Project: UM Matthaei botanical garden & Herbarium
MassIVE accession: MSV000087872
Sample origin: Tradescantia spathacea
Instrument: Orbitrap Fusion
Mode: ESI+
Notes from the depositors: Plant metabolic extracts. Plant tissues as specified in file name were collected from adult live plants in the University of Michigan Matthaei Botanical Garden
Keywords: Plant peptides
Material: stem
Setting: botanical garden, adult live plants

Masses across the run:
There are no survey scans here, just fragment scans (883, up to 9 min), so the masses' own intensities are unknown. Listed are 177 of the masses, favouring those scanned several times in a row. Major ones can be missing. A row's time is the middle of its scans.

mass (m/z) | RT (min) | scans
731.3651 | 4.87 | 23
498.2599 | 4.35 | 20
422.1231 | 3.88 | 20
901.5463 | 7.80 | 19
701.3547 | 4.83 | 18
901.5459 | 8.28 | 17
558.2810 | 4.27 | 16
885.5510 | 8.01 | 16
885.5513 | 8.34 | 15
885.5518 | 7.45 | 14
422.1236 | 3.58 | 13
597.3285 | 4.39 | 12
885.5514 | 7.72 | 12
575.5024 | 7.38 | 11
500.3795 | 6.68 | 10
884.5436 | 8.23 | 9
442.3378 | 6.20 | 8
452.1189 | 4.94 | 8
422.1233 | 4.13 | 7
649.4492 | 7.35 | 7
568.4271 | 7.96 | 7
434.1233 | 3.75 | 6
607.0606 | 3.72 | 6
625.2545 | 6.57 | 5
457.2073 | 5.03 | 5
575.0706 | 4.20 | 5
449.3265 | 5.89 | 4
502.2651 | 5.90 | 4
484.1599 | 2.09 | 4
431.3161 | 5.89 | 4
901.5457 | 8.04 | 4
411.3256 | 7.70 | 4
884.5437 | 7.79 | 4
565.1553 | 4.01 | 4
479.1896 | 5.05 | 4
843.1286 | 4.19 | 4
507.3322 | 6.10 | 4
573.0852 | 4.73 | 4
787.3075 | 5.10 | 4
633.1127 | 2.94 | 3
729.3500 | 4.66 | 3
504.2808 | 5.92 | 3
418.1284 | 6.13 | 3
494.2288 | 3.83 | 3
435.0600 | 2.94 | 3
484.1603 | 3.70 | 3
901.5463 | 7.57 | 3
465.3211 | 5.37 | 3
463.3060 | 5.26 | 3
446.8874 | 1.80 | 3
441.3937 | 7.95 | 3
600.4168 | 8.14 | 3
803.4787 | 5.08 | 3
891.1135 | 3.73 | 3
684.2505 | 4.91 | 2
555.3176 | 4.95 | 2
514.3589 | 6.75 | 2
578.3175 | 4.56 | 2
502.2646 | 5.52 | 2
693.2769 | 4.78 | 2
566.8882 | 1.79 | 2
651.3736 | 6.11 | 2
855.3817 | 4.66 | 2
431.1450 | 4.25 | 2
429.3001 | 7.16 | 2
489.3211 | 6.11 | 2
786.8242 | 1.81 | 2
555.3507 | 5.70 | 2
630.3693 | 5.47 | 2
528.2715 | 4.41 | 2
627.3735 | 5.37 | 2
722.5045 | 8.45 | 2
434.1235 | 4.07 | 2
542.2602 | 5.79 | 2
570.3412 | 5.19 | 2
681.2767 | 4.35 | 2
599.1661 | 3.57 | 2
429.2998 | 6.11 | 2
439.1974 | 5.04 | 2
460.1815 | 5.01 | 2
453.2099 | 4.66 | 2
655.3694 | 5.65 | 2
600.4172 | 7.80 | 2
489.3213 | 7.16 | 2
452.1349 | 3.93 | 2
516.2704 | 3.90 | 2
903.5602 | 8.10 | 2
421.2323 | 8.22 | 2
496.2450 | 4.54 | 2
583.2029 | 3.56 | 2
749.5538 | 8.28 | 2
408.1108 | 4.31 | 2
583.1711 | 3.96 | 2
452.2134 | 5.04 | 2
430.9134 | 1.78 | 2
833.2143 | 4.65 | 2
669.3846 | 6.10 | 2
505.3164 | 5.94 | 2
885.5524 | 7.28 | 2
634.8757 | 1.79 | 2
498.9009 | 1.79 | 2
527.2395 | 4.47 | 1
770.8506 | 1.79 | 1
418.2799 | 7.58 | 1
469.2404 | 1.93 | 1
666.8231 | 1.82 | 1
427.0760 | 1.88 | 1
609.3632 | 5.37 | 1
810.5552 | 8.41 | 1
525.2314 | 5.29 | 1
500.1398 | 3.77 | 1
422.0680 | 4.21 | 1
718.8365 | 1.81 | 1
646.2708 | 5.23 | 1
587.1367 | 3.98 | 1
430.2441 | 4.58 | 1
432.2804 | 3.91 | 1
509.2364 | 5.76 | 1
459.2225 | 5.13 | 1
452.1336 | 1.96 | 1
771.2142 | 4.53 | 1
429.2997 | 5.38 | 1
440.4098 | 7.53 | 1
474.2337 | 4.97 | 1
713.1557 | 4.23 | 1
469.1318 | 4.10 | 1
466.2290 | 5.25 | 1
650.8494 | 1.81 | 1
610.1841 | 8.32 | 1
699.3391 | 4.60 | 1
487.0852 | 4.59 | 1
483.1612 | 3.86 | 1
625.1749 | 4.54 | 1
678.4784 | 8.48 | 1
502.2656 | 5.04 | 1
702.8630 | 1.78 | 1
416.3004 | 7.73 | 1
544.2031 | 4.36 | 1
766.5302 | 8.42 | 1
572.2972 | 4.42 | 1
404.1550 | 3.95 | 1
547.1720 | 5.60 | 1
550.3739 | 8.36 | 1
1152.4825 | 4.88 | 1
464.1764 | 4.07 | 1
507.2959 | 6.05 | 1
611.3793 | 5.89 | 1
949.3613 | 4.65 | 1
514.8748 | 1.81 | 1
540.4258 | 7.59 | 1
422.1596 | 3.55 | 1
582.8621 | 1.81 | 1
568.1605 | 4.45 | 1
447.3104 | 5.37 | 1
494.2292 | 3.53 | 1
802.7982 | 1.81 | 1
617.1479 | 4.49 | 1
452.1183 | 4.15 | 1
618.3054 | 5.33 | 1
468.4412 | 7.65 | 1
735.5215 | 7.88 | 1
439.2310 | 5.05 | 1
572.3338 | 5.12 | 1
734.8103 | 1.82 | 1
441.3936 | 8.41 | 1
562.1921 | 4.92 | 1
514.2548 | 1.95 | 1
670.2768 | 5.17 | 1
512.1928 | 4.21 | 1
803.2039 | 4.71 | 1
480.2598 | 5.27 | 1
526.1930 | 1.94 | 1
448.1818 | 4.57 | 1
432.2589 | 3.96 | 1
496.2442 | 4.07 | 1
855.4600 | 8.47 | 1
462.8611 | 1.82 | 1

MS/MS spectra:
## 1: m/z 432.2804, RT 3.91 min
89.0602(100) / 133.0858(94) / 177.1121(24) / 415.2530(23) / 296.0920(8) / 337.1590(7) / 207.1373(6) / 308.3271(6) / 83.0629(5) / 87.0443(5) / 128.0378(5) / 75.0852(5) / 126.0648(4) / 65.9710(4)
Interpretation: [M+NH4]+ of C18H38O10, probably Nonaethylene glycol, OCCOCCOCCOCCOCCOCCOCCOCCOCCO.
Annotated peaks: 415.2530 C18H39O10+ loss of NH3; 207.1373 C13H19O2+; 177.1121 C8H17O4+; 133.0858 C6H13O3+; 89.0602 C4H9O2+; 87.0443 C4H7O2+
Structure candidates for C18H38O10 [M+NH4]+, most likely first: Nonaethylene glycol, OCCOCCOCCOCCOCCOCCOCCOCCOCCO, p=0.86; not listed, p=0.14

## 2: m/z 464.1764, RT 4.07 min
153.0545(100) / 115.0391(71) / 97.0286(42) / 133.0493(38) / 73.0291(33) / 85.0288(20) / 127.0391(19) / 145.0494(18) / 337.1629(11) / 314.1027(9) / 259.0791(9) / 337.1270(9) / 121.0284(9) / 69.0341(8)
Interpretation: C19H26O12, seen as [M+NH4]+. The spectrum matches Gaultherin, OC1C(OCC2OC(Oc3ccccc3C(=O)OC)C(O)C(O)C2O)OCC(O)C1O (MSI level 2). No standard was run, so an isomer is possible.
Annotated peaks: 153.0545 C8H9O3+; 145.0494 C6H9O4+; 133.0493 C5H9O4+; 127.0391 C6H7O3+; 121.0284 C7H5O2+; 115.0391 C5H7O3+; 97.0286 C5H5O2+; 85.0288 C4H5O2+; 73.0291 C3H5O2+; 69.0341 C4H5O+

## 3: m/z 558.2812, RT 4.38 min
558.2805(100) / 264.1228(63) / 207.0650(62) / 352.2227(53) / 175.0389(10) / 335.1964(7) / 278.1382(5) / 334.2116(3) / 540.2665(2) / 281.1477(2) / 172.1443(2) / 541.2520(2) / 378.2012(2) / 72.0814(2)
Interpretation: Tentatively N(1),N(8)-bis(sinapoyl)-spermidine, COc1cc(C=CC(=O)NCCCCNCCCNC(=O)C=Cc2cc(OC)c(O)c(OC)c2)cc(OC)c1O (C29H39N3O8, [M+H]+).
Annotated peaks: 558.2805 C29H40N3O8+ (precursor); 352.2227 C18H30N3O4+; 335.1964 C18H27N2O4+; 334.2116 C18H28N3O3+; 278.1382 C15H20NO4+; 264.1228 C14H18NO4+; 207.0650 C11H11O4+; 175.0389 C10H7O3+
Structure candidates for C29H39N3O8 [M+H]+, most likely first: N(1),N(8)-bis(sinapoyl)-spermidine, COc1cc(C=CC(=O)NCCCCNCCCNC(=O)C=Cc2cc(OC)c(O)c(OC)c2)cc(OC)c1O, p=0.55; COc1cc(C=CC(=O)NCCCCN(CCCN)C(=O)C=Cc2cc(OC)c(O)c(OC)c2)cc(OC)c1O, p=0.11; COc1cc(C=CC(=O)NCCCN(CCCCN)C(=O)C=Cc2cc(OC)c(O)c(OC)c2)cc(OC)c1O, p=0.09; not listed, p=0.25

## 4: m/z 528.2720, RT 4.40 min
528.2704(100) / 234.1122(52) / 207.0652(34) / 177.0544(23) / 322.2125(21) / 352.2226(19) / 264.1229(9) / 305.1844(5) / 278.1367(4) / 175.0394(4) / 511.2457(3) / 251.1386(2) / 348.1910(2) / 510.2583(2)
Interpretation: Tentatively COc1cc(C=CC(=O)N(CCCCN)CCCNC(=O)C=Cc2cc(OC)c(O)c(OC)c2)ccc1O or a related isomer (C28H37N3O7, [M+H]+).
Annotated peaks: 528.2704 C28H38N3O7+ (precursor); 511.2457 C28H35N2O7+ loss of NH3; 352.2226 C18H30N3O4+ loss of C10H8O3; 322.2125 C17H28N3O3+; 264.1229 C14H18NO4+; 251.1386 C13H19N2O3+; 234.1122 C13H16NO3+; 207.0652 C11H11O4+; 177.0544 C10H9O3+; 175.0394 C10H7O3+
Structure candidates for C28H37N3O7 [M+H]+, most likely first: COc1cc(C=CC(=O)N(CCCCN)CCCNC(=O)C=Cc2cc(OC)c(O)c(OC)c2)ccc1O, p=0.24; COc1cc(C=CC(=O)NCCCCNCCCNC(=O)C=Cc2cc(OC)c(O)c(OC)c2)ccc1O, p=0.14; COc1cc(C=CC(=O)NCCCCN(CCCN)C(=O)C=Cc2cc(OC)c(O)c(OC)c2)ccc1O, p=0.09; COc1cc(C=CC(=O)NCCCNCCCCNC(=O)C=Cc2cc(OC)c(O)c(OC)c2)ccc1O, p=0.06; COc1cc(C=CC(=O)NCCCN(CCCCN)C(=O)C=Cc2cc(OC)c(O)c(OC)c2)ccc1O, p=0.06; not listed, p=0.41

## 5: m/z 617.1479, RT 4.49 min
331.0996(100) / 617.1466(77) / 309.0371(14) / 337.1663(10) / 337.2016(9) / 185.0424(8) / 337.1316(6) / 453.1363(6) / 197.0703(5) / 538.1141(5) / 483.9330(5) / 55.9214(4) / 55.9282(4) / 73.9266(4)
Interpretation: Tentatively Kaempferol-7-O-neohesperidoside, CC1OC(OC2C(Oc3cc(O)c4c(=O)c(O)c(-c5ccc(O)cc5)oc4c3)OC(CO)C(O)C2O)C(O)C(O)C1O or a related isomer (C27H30O15, [M+Na]+).
Annotated peaks: 617.1466 C27H30NaO15+ (precursor); 453.1363 C19H26NaO11+ loss of C8H4O4; 337.1663 C18H25O6+; 331.0996 C12H20NaO9+; 309.0371 C15H10NaO6+; 185.0424 C6H10NaO5+

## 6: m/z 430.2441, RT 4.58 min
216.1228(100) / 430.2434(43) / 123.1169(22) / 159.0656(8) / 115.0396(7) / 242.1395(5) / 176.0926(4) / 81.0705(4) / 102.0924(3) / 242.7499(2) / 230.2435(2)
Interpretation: [M+H]+ of C21H35NO8, probably COC(=O)CCC(=O)OCCN1C(C)(C)CC(OC(=O)CCC(=O)OC)CC1(C)C.
Annotated peaks: 430.2434 C21H36NO8+ (precursor); 242.1395 C12H20NO4+ loss of C9H16O4; 216.1228 C10H18NO4+; 176.0926 C7H14NO4+; 159.0656 C7H11O4+; 123.1169 C9H15+; 115.0396 C5H7O3+
Structure candidates for C21H35NO8 [M+H]+, most likely first: COC(=O)CCC(=O)OCCN1C(C)(C)CC(OC(=O)CCC(=O)OC)CC1(C)C, p=0.77; not listed, p=0.23

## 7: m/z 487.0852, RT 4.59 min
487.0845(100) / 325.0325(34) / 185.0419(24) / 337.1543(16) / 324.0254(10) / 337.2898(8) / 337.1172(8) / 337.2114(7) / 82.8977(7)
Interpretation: Tentatively Isoquercitroside, O=c1c(OC2OC(C(O)CO)C(O)C2O)c(-c2ccc(O)c(O)c2)oc2cc(O)cc(O)c12 or a related isomer (C21H20O12, [M+Na]+). A better scan would help confirm this.
Annotated peaks: 487.0845 C21H20NaO12+ (precursor); 325.0325 C15H10NaO7+ loss of C6H10O5; 324.0254 C15H9NaO7+•; 185.0419 C6H10NaO5+
Structure candidates for C21H20O12 [M+Na]+, most likely first: Isoquercitroside, O=c1c(OC2OC(C(O)CO)C(O)C2O)c(-c2ccc(O)c(O)c2)oc2cc(O)cc(O)c12, p=0.40; O=c1c(OC2OC(CO)C(O)C(O)C2O)c(-c2ccc(O)c(O)c2)oc2c(O)ccc(O)c12, p=0.04; O=c1c(OC2OC(O)C(O)C(O)C2CO)c(-c2ccc(O)c(O)c2)oc2cc(O)cc(O)c12, p=0.03; O=c1c(OC2OC(C(O)CO)C(O)C2O)c(-c2ccc(O)cc2)oc2c(O)c(O)cc(O)c12, p=0.03; O=c1c(OC2OC(CO)C(O)C(O)C2O)c(-c2ccc(O)c(O)c2)oc2ccc(O)c(O)c12, p=0.03; not listed, p=0.47

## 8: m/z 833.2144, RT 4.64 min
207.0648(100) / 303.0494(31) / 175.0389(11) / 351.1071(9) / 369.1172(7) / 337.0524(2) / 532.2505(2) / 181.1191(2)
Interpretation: Tentatively Quercetin 3-(6'''-sinapylglucosyl)(1->2)-galactoside, COc1cc(C=CC(=O)OCC2OC(OC3C(Oc4c(-c5ccc(O)c(O)c5)oc5cc(O)cc(O)c5c4=O)OC(CO)C(O)C3O)C(O)C(O)C2O)cc(OC)c1O or a related isomer (C38H40O21, [M+H]+).
Annotated peaks: 369.1172 C17H21O9+; 351.1071 C17H19O8+; 303.0494 C15H11O7+; 207.0648 C11H11O4+; 175.0389 C10H7O3+
Structure candidates for C38H40O21 [M+H]+, most likely first: Quercetin 3-(6'''-sinapylglucosyl)(1->2)-galactoside, COc1cc(C=CC(=O)OCC2OC(OC3C(Oc4c(-c5ccc(O)c(O)c5)oc5cc(O)cc(O)c5c4=O)OC(CO)C(O)C3O)C(O)C(O)C2O)cc(OC)c1O, p=0.22; COc1cc(C=CC(=O)OC2C(OC3C(Oc4c(-c5ccc(O)c(O)c5)oc5cc(O)cc(O)c5c4=O)OC(CO)C(O)C3O)OC(CO)C(O)C2O)cc(OC)c1O (in silico), p=0.04; COc1cc(C=CC(=O)OCC2OC(Oc3c(-c4ccc(O)c(O)c4)oc4cc(O)cc(O)c4c3=O)C(OC3OC(CO)C(O)C(O)C3O)C(O)C2O)cc(OC)c1O (in silico), p=0.04; not listed, p=0.70

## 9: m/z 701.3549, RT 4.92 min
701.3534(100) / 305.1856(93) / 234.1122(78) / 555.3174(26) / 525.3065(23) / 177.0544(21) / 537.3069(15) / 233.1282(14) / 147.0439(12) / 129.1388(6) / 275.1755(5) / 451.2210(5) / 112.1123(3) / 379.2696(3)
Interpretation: Tentatively COc1cc(C=CC(=O)NCCCNCCCCN(CCCNC(=O)C=Cc2ccc(O)c(OC)c2)C(=O)C=Cc2ccc(O)cc2)ccc1O (C39H48N4O8, [M+H]+).
Annotated peaks: 701.3534 C39H49N4O8+ (precursor); 555.3174 C30H43N4O6+ loss of C9H6O2; 537.3069 C30H41N4O5+ loss of C9H8O3; 525.3065 C29H41N4O5+ loss of C10H8O3; 305.1856 C17H25N2O3+; 275.1755 C16H23N2O2+; 234.1122 C13H16NO3+; 233.1282 C13H17N2O2+; 177.0544 C10H9O3+; 147.0439 C9H7O2+; 129.1388 C7H17N2+
Structure candidates for C39H48N4O8 [M+H]+, most likely first: COc1cc(C=CC(=O)NCCCNCCCCN(CCCNC(=O)C=Cc2ccc(O)c(OC)c2)C(=O)C=Cc2ccc(O)cc2)ccc1O, p=0.68; COc1cc(C=CC(=O)NCCCNCCCCN(CCCNC(=O)C=Cc2ccc(O)cc2)C(=O)C=Cc2ccc(O)c(OC)c2)ccc1O (in silico), p=0.03; not listed, p=0.29

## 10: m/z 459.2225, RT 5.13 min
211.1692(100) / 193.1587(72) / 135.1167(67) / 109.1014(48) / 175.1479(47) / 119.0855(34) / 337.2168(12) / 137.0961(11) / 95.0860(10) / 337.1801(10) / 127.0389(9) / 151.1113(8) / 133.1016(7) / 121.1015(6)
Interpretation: Tentatively CC1=CC(=O)CC(C)(C)C1CCC(C)OC1OC(COC(=O)CC(=O)O)C(O)C(O)C1O or a related isomer (C22H34O10, [M+H]+).
Annotated peaks: 211.1692 C13H23O2+; 193.1587 C13H21O+; 175.1479 C13H19+; 151.1113 C10H15O+; 137.0961 C9H13O+; 135.1167 C10H15+; 133.1016 C10H13+; 127.0389 C6H7O3+; 121.1015 C9H13+; 119.0855 C9H11+; 109.1014 C8H13+; 95.0860 C7H11+

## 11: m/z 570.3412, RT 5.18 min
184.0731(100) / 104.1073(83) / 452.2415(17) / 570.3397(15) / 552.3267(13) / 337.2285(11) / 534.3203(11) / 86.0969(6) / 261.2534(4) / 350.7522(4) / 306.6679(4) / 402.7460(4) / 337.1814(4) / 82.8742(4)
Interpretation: A weak lead: LPC 18:1;O3, C26H52NO10P, [M+H]+.
Annotated peaks: 570.3397 C26H53NO10P+ (precursor); 534.3203 C26H49NO8P+ loss of 2 H2O; 452.2415 C20H39NO8P+ loss of C6H14O2; 184.0731 C5H15NO4P+; 104.1073 C5H14NO+; 86.0969 C5H12N+

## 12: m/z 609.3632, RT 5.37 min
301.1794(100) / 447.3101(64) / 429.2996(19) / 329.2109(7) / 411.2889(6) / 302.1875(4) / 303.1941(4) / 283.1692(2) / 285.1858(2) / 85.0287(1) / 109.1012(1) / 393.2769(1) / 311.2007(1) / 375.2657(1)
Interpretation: Tentatively CC(C)CCC(OC1OC(CO)C(O)C(O)C1O)C(C)(O)C1CCC2(O)C3=CC(=O)C4CC(O)C(O)CC4(C)C3CCC12C or a related isomer (C33H54O11, [M+H-H2O]+).
Annotated peaks: 447.3101 C27H43O5+ loss of C6H10O5; 429.2996 C27H41O4+ loss of C6H12O6; 411.2889 C27H39O3+ loss of C6H14O7; 329.2109 C21H29O3+; 301.1794 C19H25O3+
Structure candidates for C33H54O11 [M+H-H2O]+, most likely first: CC(C)CCC(OC1OC(CO)C(O)C(O)C1O)C(C)(O)C1CCC2(O)C3=CC(=O)C4CC(O)C(O)CC4(C)C3CCC12C, p=0.19; Ponasteroside A, CC(C)CCC(O)C(C)(O)C1CCC2(O)C3=CC(=O)C4CC(OC5OC(CO)C(O)C(O)C5O)C(O)CC4(C)C3CCC12C, p=0.14; not listed, p=0.67

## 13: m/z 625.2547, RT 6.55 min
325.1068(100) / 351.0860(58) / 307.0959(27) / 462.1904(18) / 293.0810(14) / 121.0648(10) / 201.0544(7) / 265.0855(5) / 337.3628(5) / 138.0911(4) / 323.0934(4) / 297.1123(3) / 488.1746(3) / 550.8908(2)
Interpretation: Grossamide or its isomer, COc1cc(C2Oc3c(OC)cc(C=CC(=O)NCCc4ccc(O)cc4)cc3C2C(=O)NCCc2ccc(O)cc2)ccc1O or a close isomer (C36H36N2O8, [M+H]+). Class: 2-arylbenzofuran flavonoids.
Annotated peaks: 462.1904 C27H28NO6+ loss of C9H9NO2; 351.0860 C20H15O6+; 325.1068 C19H17O5+; 307.0959 C19H15O4+; 293.0810 C18H13O4+; 265.0855 C17H13O3+; 201.0544 C12H9O3+; 121.0648 C8H9O+
Structure candidates for C36H36N2O8 [M+H]+, most likely first: Grossamide or its isomer, COc1cc(C2Oc3c(OC)cc(C=CC(=O)NCCc4ccc(O)cc4)cc3C2C(=O)NCCc2ccc(O)cc2)ccc1O, p=0.50; COc1cc(C=C(Oc2ccc(C=CC(=O)NCCc3ccc(O)cc3)cc2OC)C(=O)NCCc2ccc(O)cc2)ccc1O, p=0.03; not listed, p=0.47

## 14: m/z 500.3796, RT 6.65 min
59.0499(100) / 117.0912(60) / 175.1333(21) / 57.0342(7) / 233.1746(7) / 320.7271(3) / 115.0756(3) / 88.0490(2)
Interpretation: [M+NH4]+ of C24H50O9, probably PPG (8), CC(O)COC(C)COC(C)COC(C)COC(C)COC(C)COC(C)COC(C)CO.
Annotated peaks: 233.1746 C12H25O4+; 175.1333 C9H19O3+; 117.0912 C6H13O2+; 59.0499 C3H7O+; 57.0342 C3H5O+
Structure candidates for C24H50O9 [M+NH4]+, most likely first: PPG (8), CC(O)COC(C)COC(C)COC(C)COC(C)COC(C)COC(C)COC(C)CO, p=0.72; CC(O)COC(C)COC(C)COC(C)COCC(C)OCC(C)OCC(C)OCC(C)O, p=0.06; not listed, p=0.22

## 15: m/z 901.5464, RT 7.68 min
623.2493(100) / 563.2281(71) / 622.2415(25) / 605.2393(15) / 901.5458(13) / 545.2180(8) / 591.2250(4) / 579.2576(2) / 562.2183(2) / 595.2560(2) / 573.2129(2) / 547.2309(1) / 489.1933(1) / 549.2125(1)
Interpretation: Tentatively C=CC1=C(C)C2=NC1=CC1=NC(=C(CC)C1=CO)C=c1[nH]c3c(c1C)C(=O)C(O)(C(=O)OC)C=3C1=NC(=C2)C(C)C1CCC(=O)OCC=C(C)CCCC(C)CCCC(C)CCCC(C)C or a related isomer (C55H72N4O7, [M+H]+).
Annotated peaks: 901.5458 C55H73N4O7+ (precursor); 623.2493 C35H35N4O7+; 622.2415 C35H34N4O7+•; 605.2393 C35H33N4O6+; 563.2281 C33H31N4O5+; 545.2180 C33H29N4O4+

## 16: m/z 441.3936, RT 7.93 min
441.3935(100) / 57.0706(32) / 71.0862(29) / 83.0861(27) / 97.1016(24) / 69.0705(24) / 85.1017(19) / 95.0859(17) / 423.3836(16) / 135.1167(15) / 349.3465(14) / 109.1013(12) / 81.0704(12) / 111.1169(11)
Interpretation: A weak lead: MG 24:1, C27H52O4, [M+H]+.
Annotated peaks: 441.3935 C27H53O4+ (precursor); 423.3836 C27H51O3+ loss of H2O; 349.3465 C24H45O+ loss of C3H8O3; 135.1167 C10H15+; 111.1169 C8H15+; 109.1013 C8H13+; 97.1016 C7H13+; 95.0859 C7H11+; 85.1017 C6H13+; 83.0861 C6H11+; 81.0704 C6H9+; 71.0862 C5H11+; 69.0705 C5H9+; 57.0706 C4H9+

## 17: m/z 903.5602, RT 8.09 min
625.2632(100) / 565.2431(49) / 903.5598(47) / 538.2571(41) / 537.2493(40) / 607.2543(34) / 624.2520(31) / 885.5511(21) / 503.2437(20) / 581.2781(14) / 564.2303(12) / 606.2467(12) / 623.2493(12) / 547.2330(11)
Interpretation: Tentatively C=Cc1c(C)c2cc3nc(c4c5nc(cc6[nH]c(cc1[nH]2)c(C)c6CC)C(C)=C5C(=O)OC4(O)C(=O)OC)C(CCC(=O)OCC=C(C)CCCC(C)CCCC(C)CCCC(C)C)C3C or a related isomer (C55H74N4O7, [M+H]+).
Annotated peaks: 903.5598 C55H75N4O7+ (precursor); 885.5511 C55H73N4O6+ loss of H2O; 625.2632 C35H37N4O7+; 623.2493 C35H35N4O7+; 607.2543 C35H35N4O6+; 606.2467 C37H36NO7+; 581.2781 C34H37N4O5+; 565.2431 C33H33N4O5+; 547.2330 C33H31N4O4+; 537.2493 C32H33N4O4+

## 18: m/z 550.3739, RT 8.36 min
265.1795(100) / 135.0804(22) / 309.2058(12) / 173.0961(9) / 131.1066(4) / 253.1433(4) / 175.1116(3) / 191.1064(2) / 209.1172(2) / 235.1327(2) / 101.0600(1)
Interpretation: Tentatively CCCCOCCOCC(O)COc1ccc(C(C)(C)c2ccc(OCC(O)COCCCC)cc2)cc1 (C31H48O7, [M+NH4]+).
Annotated peaks: 309.2058 C18H29O4+; 265.1795 C16H25O3+; 173.0961 C12H13O+; 135.0804 C9H11O+
Structure candidates for C31H48O7 [M+NH4]+, most likely first: CCCCOCCOCC(O)COc1ccc(C(C)(C)c2ccc(OCC(O)COCCCC)cc2)cc1, p=0.65; CC(C)COCCOCC(O)COc1ccc(C(C)(C)c2ccc(OCC(O)COCC(C)C)cc2)cc1 (in silico), p=0.03; not listed, p=0.32

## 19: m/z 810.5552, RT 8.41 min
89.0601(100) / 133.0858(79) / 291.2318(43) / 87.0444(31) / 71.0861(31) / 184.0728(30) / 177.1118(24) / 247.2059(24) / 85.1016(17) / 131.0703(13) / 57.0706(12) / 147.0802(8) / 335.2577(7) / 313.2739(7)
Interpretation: Tentatively CCCCCCCCCc1ccc(OCCOCCOCCOCCOCCOCCOCCOCCOCCOCCOCCOCCOCCO)cc1 or a related isomer (C41H76O14, [M+NH4]+).
Annotated peaks: 335.2577 C21H35O3+; 313.2739 C19H37O3+; 291.2318 C19H31O2+; 247.2059 C17H27O+; 177.1118 C8H17O4+; 147.0802 C10H11O+; 133.0858 C6H13O3+; 131.0703 C6H11O3+; 89.0601 C4H9O2+; 87.0444 C4H7O2+; 85.1016 C6H13+; 71.0861 C5H11+; 57.0706 C4H9+
Structure candidates for C41H76O14 [M+NH4]+, most likely first: CCCCCCCCCc1ccc(OCCOCCOCCOCCOCCOCCOCCOCCOCCOCCOCCOCCOCCO)cc1, p=0.23; CCCCCCC(C)(C)c1ccc(OCCOCCOCCOCCOCCOCCOCCOCCOCCOCCOCCOCCOCCO)cc1, p=0.05; CCC(C)CCC(CC)c1ccc(OCCOCCOCCOCCOCCOCCOCCOCCOCCOCCOCCOCCOCCO)cc1, p=0.05; CCCCCC(C)(CC)c1ccc(OCCOCCOCCOCCOCCOCCOCCOCCOCCOCCOCCOCCOCCO)cc1, p=0.03; not listed, p=0.64

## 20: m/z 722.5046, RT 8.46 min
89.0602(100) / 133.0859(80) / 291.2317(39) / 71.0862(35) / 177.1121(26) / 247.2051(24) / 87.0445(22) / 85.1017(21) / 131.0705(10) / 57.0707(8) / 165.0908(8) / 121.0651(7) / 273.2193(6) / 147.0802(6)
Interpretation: Tentatively CCCCCCCCCc1ccc(OCCOCCOCCOCCOCCOCCOCCOCCOCCOCCOCCO)cc1 or a related isomer (C37H68O12, [M+NH4]+).
Annotated peaks: 291.2317 C19H31O2+; 247.2051 C17H27O+; 177.1121 C8H17O4+; 165.0908 C10H13O2+; 147.0802 C10H11O+; 133.0859 C6H13O3+; 131.0705 C6H11O3+; 121.0651 C8H9O+; 89.0602 C4H9O2+; 87.0445 C4H7O2+; 85.1017 C6H13+; 71.0862 C5H11+; 57.0707 C4H9+
Structure candidates for C37H68O12 [M+NH4]+, most likely first: CCCCCCCCCc1ccc(OCCOCCOCCOCCOCCOCCOCCOCCOCCOCCOCCO)cc1, p=0.37; CCCCCCC(C)(C)c1ccc(OCCOCCOCCOCCOCCOCCOCCOCCOCCOCCOCCO)cc1, p=0.11; CCC(C)CCC(CC)c1ccc(OCCOCCOCCOCCOCCOCCOCCOCCOCCOCCOCCO)cc1, p=0.06; not listed, p=0.46

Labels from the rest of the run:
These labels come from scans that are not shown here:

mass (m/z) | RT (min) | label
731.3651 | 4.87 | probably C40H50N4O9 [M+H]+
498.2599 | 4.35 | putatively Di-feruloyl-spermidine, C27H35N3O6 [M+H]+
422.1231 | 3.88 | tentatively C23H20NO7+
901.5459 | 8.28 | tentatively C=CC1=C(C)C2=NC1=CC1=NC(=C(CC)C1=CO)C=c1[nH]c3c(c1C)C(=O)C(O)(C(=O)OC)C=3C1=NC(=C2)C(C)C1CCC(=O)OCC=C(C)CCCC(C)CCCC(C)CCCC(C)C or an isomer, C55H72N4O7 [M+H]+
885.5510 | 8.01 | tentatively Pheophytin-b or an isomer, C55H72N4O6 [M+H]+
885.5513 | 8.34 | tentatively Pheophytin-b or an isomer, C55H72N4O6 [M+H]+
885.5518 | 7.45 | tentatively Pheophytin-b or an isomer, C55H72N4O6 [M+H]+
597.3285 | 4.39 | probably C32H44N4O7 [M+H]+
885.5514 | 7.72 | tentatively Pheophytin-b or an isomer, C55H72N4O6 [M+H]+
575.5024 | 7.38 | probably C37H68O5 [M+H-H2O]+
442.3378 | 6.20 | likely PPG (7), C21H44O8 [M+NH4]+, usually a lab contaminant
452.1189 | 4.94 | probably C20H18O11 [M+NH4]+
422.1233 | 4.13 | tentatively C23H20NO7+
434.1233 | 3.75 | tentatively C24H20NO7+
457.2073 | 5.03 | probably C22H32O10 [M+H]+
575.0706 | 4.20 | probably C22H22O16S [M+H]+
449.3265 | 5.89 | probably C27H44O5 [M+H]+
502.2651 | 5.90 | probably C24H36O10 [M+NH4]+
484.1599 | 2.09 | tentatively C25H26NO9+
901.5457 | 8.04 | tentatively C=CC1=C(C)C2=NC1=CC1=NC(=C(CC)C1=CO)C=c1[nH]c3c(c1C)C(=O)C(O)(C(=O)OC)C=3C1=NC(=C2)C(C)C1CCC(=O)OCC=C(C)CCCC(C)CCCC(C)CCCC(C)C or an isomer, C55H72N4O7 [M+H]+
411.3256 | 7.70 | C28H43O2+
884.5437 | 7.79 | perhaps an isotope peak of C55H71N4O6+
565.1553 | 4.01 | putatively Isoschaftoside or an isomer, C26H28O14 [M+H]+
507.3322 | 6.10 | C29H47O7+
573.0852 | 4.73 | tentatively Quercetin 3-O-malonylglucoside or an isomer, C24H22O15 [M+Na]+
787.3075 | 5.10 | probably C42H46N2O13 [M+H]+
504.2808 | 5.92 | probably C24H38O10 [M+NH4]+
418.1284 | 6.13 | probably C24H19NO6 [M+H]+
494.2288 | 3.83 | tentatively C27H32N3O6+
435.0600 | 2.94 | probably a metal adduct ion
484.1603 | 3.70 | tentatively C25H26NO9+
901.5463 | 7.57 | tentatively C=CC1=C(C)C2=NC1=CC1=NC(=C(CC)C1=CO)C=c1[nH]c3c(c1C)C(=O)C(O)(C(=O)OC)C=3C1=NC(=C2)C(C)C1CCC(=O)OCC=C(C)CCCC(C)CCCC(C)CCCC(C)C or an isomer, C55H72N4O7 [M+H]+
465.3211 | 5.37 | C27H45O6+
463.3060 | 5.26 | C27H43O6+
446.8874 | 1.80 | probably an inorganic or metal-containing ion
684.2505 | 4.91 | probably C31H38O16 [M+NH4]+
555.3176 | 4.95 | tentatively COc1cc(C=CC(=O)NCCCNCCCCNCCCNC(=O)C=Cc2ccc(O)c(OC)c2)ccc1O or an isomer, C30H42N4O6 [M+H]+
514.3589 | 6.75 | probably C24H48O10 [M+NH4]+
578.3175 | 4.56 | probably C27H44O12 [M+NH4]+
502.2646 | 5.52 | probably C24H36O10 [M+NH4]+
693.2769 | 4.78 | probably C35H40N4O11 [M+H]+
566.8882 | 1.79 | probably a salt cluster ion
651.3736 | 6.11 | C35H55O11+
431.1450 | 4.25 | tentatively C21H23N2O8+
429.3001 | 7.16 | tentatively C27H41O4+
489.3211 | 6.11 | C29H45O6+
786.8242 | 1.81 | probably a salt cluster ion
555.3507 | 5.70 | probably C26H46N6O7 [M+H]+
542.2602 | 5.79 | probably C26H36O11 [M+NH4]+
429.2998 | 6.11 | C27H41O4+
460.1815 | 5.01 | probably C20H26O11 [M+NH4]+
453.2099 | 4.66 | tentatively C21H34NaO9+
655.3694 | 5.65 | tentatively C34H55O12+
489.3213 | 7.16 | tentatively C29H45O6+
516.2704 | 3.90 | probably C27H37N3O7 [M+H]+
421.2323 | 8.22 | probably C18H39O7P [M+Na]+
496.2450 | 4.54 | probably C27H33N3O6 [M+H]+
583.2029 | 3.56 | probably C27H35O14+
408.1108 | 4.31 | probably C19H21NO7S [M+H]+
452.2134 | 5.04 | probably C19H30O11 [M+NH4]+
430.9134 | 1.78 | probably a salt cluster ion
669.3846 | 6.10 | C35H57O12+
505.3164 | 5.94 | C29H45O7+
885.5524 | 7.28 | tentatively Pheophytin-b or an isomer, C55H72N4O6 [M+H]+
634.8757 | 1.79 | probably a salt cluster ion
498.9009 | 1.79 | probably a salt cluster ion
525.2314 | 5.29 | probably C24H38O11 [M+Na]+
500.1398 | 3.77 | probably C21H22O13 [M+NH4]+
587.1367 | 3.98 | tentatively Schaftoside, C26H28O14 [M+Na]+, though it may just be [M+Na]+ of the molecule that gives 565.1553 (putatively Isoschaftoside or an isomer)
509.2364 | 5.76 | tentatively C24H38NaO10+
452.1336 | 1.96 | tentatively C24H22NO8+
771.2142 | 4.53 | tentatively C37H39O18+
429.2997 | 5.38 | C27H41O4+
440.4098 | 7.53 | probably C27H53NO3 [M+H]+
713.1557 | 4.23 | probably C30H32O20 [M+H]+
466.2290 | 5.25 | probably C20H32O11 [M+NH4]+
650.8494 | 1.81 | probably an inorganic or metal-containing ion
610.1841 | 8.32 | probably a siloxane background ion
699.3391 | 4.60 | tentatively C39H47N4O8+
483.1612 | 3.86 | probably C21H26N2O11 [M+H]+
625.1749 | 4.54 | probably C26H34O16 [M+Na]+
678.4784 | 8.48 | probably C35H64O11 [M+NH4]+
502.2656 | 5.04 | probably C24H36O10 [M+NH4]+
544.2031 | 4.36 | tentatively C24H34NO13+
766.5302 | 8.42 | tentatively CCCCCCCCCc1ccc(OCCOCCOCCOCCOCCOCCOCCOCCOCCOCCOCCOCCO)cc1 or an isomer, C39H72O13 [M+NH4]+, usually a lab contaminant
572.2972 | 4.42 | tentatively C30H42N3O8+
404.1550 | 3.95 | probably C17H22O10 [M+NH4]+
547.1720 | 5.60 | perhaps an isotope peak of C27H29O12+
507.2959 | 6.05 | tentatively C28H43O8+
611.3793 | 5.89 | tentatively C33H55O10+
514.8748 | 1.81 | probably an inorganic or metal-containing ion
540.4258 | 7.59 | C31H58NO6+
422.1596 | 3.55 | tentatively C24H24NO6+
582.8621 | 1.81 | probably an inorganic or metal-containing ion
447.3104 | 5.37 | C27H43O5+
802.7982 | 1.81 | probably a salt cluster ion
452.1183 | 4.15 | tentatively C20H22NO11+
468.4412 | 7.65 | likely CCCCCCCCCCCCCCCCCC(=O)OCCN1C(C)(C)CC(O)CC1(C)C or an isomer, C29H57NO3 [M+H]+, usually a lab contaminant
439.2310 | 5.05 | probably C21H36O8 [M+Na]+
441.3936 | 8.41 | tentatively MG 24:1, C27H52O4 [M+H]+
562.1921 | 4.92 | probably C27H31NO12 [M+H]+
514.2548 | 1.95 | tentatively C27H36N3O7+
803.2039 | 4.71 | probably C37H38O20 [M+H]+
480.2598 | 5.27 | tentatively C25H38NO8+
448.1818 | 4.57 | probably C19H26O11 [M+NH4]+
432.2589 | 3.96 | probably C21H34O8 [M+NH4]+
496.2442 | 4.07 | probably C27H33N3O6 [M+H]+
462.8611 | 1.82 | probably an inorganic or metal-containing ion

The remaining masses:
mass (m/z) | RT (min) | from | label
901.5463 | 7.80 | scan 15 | tentatively C=CC1=C(C)C2=NC1=CC1=NC(=C(CC)C1=CO)C=c1[nH]c3c(c1C)C(=O)C(O)(C(=O)OC)C=3C1=NC(=C2)C(C)C1CCC(=O)OCC=C(C)CCCC(C)CCCC(C)CCCC(C)C or an isomer, C55H72N4O7 [M+H]+
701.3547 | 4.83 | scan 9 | tentatively COc1cc(C=CC(=O)NCCCNCCCCN(CCCNC(=O)C=Cc2ccc(O)c(OC)c2)C(=O)C=Cc2ccc(O)cc2)ccc1O, C39H48N4O8 [M+H]+
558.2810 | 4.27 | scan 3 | tentatively N(1),N(8)-bis(sinapoyl)-spermidine, C29H39N3O8 [M+H]+
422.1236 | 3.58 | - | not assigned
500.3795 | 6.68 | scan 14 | likely PPG (8), C24H50O9 [M+NH4]+, usually a lab contaminant
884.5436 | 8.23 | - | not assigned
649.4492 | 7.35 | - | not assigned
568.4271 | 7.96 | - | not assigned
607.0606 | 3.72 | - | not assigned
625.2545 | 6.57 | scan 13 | Grossamide or its isomer, C36H36N2O8 [M+H]+
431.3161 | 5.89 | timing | probably [M+H-H2O]+ of the molecule that gives 449.3265 (C27H44O5)
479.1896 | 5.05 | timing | probably [M+Na]+ of the molecule that gives 457.2073 (C22H32O10)
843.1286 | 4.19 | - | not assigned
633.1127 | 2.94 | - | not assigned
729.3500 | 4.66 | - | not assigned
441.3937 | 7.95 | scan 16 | tentatively MG 24:1, C27H52O4 [M+H]+
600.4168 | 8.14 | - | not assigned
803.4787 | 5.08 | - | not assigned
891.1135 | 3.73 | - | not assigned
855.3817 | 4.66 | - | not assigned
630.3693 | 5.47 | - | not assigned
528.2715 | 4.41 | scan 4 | tentatively COc1cc(C=CC(=O)N(CCCCN)CCCNC(=O)C=Cc2cc(OC)c(O)c(OC)c2)ccc1O or an isomer, C28H37N3O7 [M+H]+
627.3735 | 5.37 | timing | probably [M+H]+ of the molecule that gives 609.3632 (C33H54O11)
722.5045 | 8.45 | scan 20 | tentatively CCCCCCCCCc1ccc(OCCOCCOCCOCCOCCOCCOCCOCCOCCOCCOCCO)cc1 or an isomer, C37H68O12 [M+NH4]+, usually a lab contaminant
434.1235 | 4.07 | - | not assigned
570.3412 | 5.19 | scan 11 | tentatively LPC 18:1;O3, C26H52NO10P [M+H]+
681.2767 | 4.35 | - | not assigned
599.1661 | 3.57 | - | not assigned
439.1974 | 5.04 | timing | probably [M+H-H2O]+ of the molecule that gives 457.2073 (C22H32O10)
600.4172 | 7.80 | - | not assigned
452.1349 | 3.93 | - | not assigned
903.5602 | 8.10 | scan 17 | tentatively C=Cc1c(C)c2cc3nc(c4c5nc(cc6[nH]c(cc1[nH]2)c(C)c6CC)C(C)=C5C(=O)OC4(O)C(=O)OC)C(CCC(=O)OCC=C(C)CCCC(C)CCCC(C)CCCC(C)C)C3C or an isomer, C55H74N4O7 [M+H]+
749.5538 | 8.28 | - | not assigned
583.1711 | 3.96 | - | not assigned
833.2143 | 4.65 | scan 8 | tentatively Quercetin 3-(6'''-sinapylglucosyl)(1->2)-galactoside or an isomer, C38H40O21 [M+H]+
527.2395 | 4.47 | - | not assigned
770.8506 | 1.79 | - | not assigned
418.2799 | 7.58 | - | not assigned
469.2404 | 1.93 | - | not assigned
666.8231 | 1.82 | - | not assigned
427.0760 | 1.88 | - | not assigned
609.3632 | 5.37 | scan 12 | tentatively CC(C)CCC(OC1OC(CO)C(O)C(O)C1O)C(C)(O)C1CCC2(O)C3=CC(=O)C4CC(O)C(O)CC4(C)C3CCC12C or an isomer, C33H54O11 [M+H-H2O]+
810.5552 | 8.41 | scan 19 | tentatively CCCCCCCCCc1ccc(OCCOCCOCCOCCOCCOCCOCCOCCOCCOCCOCCOCCOCCO)cc1 or an isomer, C41H76O14 [M+NH4]+, usually a lab contaminant
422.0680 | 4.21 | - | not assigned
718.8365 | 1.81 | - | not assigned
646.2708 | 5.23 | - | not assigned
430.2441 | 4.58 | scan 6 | likely COC(=O)CCC(=O)OCCN1C(C)(C)CC(OC(=O)CCC(=O)OC)CC1(C)C, C21H35NO8 [M+H]+, usually a lab contaminant
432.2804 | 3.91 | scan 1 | likely Nonaethylene glycol, C18H38O10 [M+NH4]+, usually a lab contaminant
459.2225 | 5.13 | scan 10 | tentatively CC1=CC(=O)CC(C)(C)C1CCC(C)OC1OC(COC(=O)CC(=O)O)C(O)C(O)C1O or an isomer, C22H34O10 [M+H]+
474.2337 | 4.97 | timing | probably [M+NH4]+ of the molecule that gives 457.2073 (C22H32O10)
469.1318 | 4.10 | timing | probably [M+Na]+ of the molecule that gives 464.1764 (putatively Gaultherin or an isomer)
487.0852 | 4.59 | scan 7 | tentatively Isoquercitroside or an isomer, C21H20O12 [M+Na]+
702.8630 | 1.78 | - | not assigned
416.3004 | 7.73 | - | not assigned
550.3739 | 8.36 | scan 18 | tentatively CCCCOCCOCC(O)COc1ccc(C(C)(C)c2ccc(OCC(O)COCCCC)cc2)cc1, C31H48O7 [M+NH4]+, usually a lab contaminant
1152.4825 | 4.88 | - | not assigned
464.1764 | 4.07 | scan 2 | putatively Gaultherin or an isomer, C19H26O12 [M+NH4]+
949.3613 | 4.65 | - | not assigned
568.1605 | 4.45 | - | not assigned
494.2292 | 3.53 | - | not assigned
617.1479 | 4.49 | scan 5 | tentatively Kaempferol-7-O-neohesperidoside or an isomer, C27H30O15 [M+Na]+
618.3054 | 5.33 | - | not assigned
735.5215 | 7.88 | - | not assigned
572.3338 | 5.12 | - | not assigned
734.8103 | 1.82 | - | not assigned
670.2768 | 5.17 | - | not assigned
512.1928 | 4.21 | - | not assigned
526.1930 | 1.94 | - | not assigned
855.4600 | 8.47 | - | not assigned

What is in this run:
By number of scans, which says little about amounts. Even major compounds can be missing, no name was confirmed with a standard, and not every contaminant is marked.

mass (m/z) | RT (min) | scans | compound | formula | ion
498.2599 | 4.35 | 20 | putatively Di-feruloyl-spermidine | C27H35N3O6 | [M+H]+
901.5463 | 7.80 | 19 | tentatively C=CC1=C(C)C2=NC1=CC1=NC(=C(CC)C1=CO)C=c1[nH]c3c(c1C)C(=O)C(O)(C(=O)OC)C=3C1=NC(=C2)C(C)C1CCC(=O)OCC=C(C)CCCC(C)CCCC(C)CCCC(C)C or an isomer | C55H72N4O7 | [M+H]+
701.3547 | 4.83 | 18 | tentatively COc1cc(C=CC(=O)NCCCNCCCCN(CCCNC(=O)C=Cc2ccc(O)c(OC)c2)C(=O)C=Cc2ccc(O)cc2)ccc1O | C39H48N4O8 | [M+H]+
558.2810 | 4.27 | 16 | tentatively N(1),N(8)-bis(sinapoyl)-spermidine | C29H39N3O8 | [M+H]+
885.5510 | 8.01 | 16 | tentatively Pheophytin-b or an isomer | C55H72N4O6 | [M+H]+
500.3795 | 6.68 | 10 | likely PPG (8), usually a lab contaminant | C24H50O9 | [M+NH4]+
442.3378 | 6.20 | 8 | likely PPG (7), usually a lab contaminant | C21H44O8 | [M+NH4]+
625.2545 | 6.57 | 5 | Grossamide or its isomer | C36H36N2O8 | [M+H]+
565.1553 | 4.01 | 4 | putatively Isoschaftoside or an isomer | C26H28O14 | [M+H]+
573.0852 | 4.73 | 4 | tentatively Quercetin 3-O-malonylglucoside or an isomer | C24H22O15 | [M+Na]+
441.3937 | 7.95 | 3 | tentatively MG 24:1 | C27H52O4 | [M+H]+
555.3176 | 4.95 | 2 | tentatively COc1cc(C=CC(=O)NCCCNCCCCNCCCNC(=O)C=Cc2ccc(O)c(OC)c2)ccc1O or an isomer | C30H42N4O6 | [M+H]+
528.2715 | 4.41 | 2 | tentatively COc1cc(C=CC(=O)N(CCCCN)CCCNC(=O)C=Cc2cc(OC)c(O)c(OC)c2)ccc1O or an isomer | C28H37N3O7 | [M+H]+
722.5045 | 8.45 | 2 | tentatively CCCCCCCCCc1ccc(OCCOCCOCCOCCOCCOCCOCCOCCOCCOCCOCCO)cc1 or an isomer, usually a lab contaminant | C37H68O12 | [M+NH4]+
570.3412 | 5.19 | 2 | tentatively LPC 18:1;O3 | C26H52NO10P | [M+H]+
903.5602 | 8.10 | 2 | tentatively C=Cc1c(C)c2cc3nc(c4c5nc(cc6[nH]c(cc1[nH]2)c(C)c6CC)C(C)=C5C(=O)OC4(O)C(=O)OC)C(CCC(=O)OCC=C(C)CCCC(C)CCCC(C)CCCC(C)C)C3C or an isomer | C55H74N4O7 | [M+H]+
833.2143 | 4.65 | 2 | tentatively Quercetin 3-(6'''-sinapylglucosyl)(1->2)-galactoside or an isomer | C38H40O21 | [M+H]+
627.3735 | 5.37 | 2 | tentatively CC(C)CCC(OC1OC(CO)C(O)C(O)C1O)C(C)(O)C1CCC2(O)C3=CC(=O)C4CC(O)C(O)CC4(C)C3CCC12C or an isomer | C33H54O11 | probably [M+H]+
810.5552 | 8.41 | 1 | tentatively CCCCCCCCCc1ccc(OCCOCCOCCOCCOCCOCCOCCOCCOCCOCCOCCOCCOCCO)cc1 or an isomer, usually a lab contaminant | C41H76O14 | [M+NH4]+
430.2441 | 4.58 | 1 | likely COC(=O)CCC(=O)OCCN1C(C)(C)CC(OC(=O)CCC(=O)OC)CC1(C)C, usually a lab contaminant | C21H35NO8 | [M+H]+
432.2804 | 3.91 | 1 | likely Nonaethylene glycol, usually a lab contaminant | C18H38O10 | [M+NH4]+
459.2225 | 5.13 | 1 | tentatively CC1=CC(=O)CC(C)(C)C1CCC(C)OC1OC(COC(=O)CC(=O)O)C(O)C(O)C1O or an isomer | C22H34O10 | [M+H]+
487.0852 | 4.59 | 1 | tentatively Isoquercitroside or an isomer | C21H20O12 | [M+Na]+
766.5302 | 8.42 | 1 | tentatively CCCCCCCCCc1ccc(OCCOCCOCCOCCOCCOCCOCCOCCOCCOCCOCCOCCO)cc1 or an isomer, usually a lab contaminant | C39H72O13 | [M+NH4]+
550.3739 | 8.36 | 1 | tentatively CCCCOCCOCC(O)COc1ccc(C(C)(C)c2ccc(OCC(O)COCCCC)cc2)cc1, usually a lab contaminant | C31H48O7 | [M+NH4]+
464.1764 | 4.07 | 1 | putatively Gaultherin or an isomer | C19H26O12 | [M+NH4]+
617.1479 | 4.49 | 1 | tentatively Kaempferol-7-O-neohesperidoside or an isomer | C27H30O15 | [M+Na]+
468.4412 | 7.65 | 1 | likely CCCCCCCCCCCCCCCCCC(=O)OCCN1C(C)(C)CC(O)CC1(C)C or an isomer, usually a lab contaminant | C29H57NO3 | [M+H]+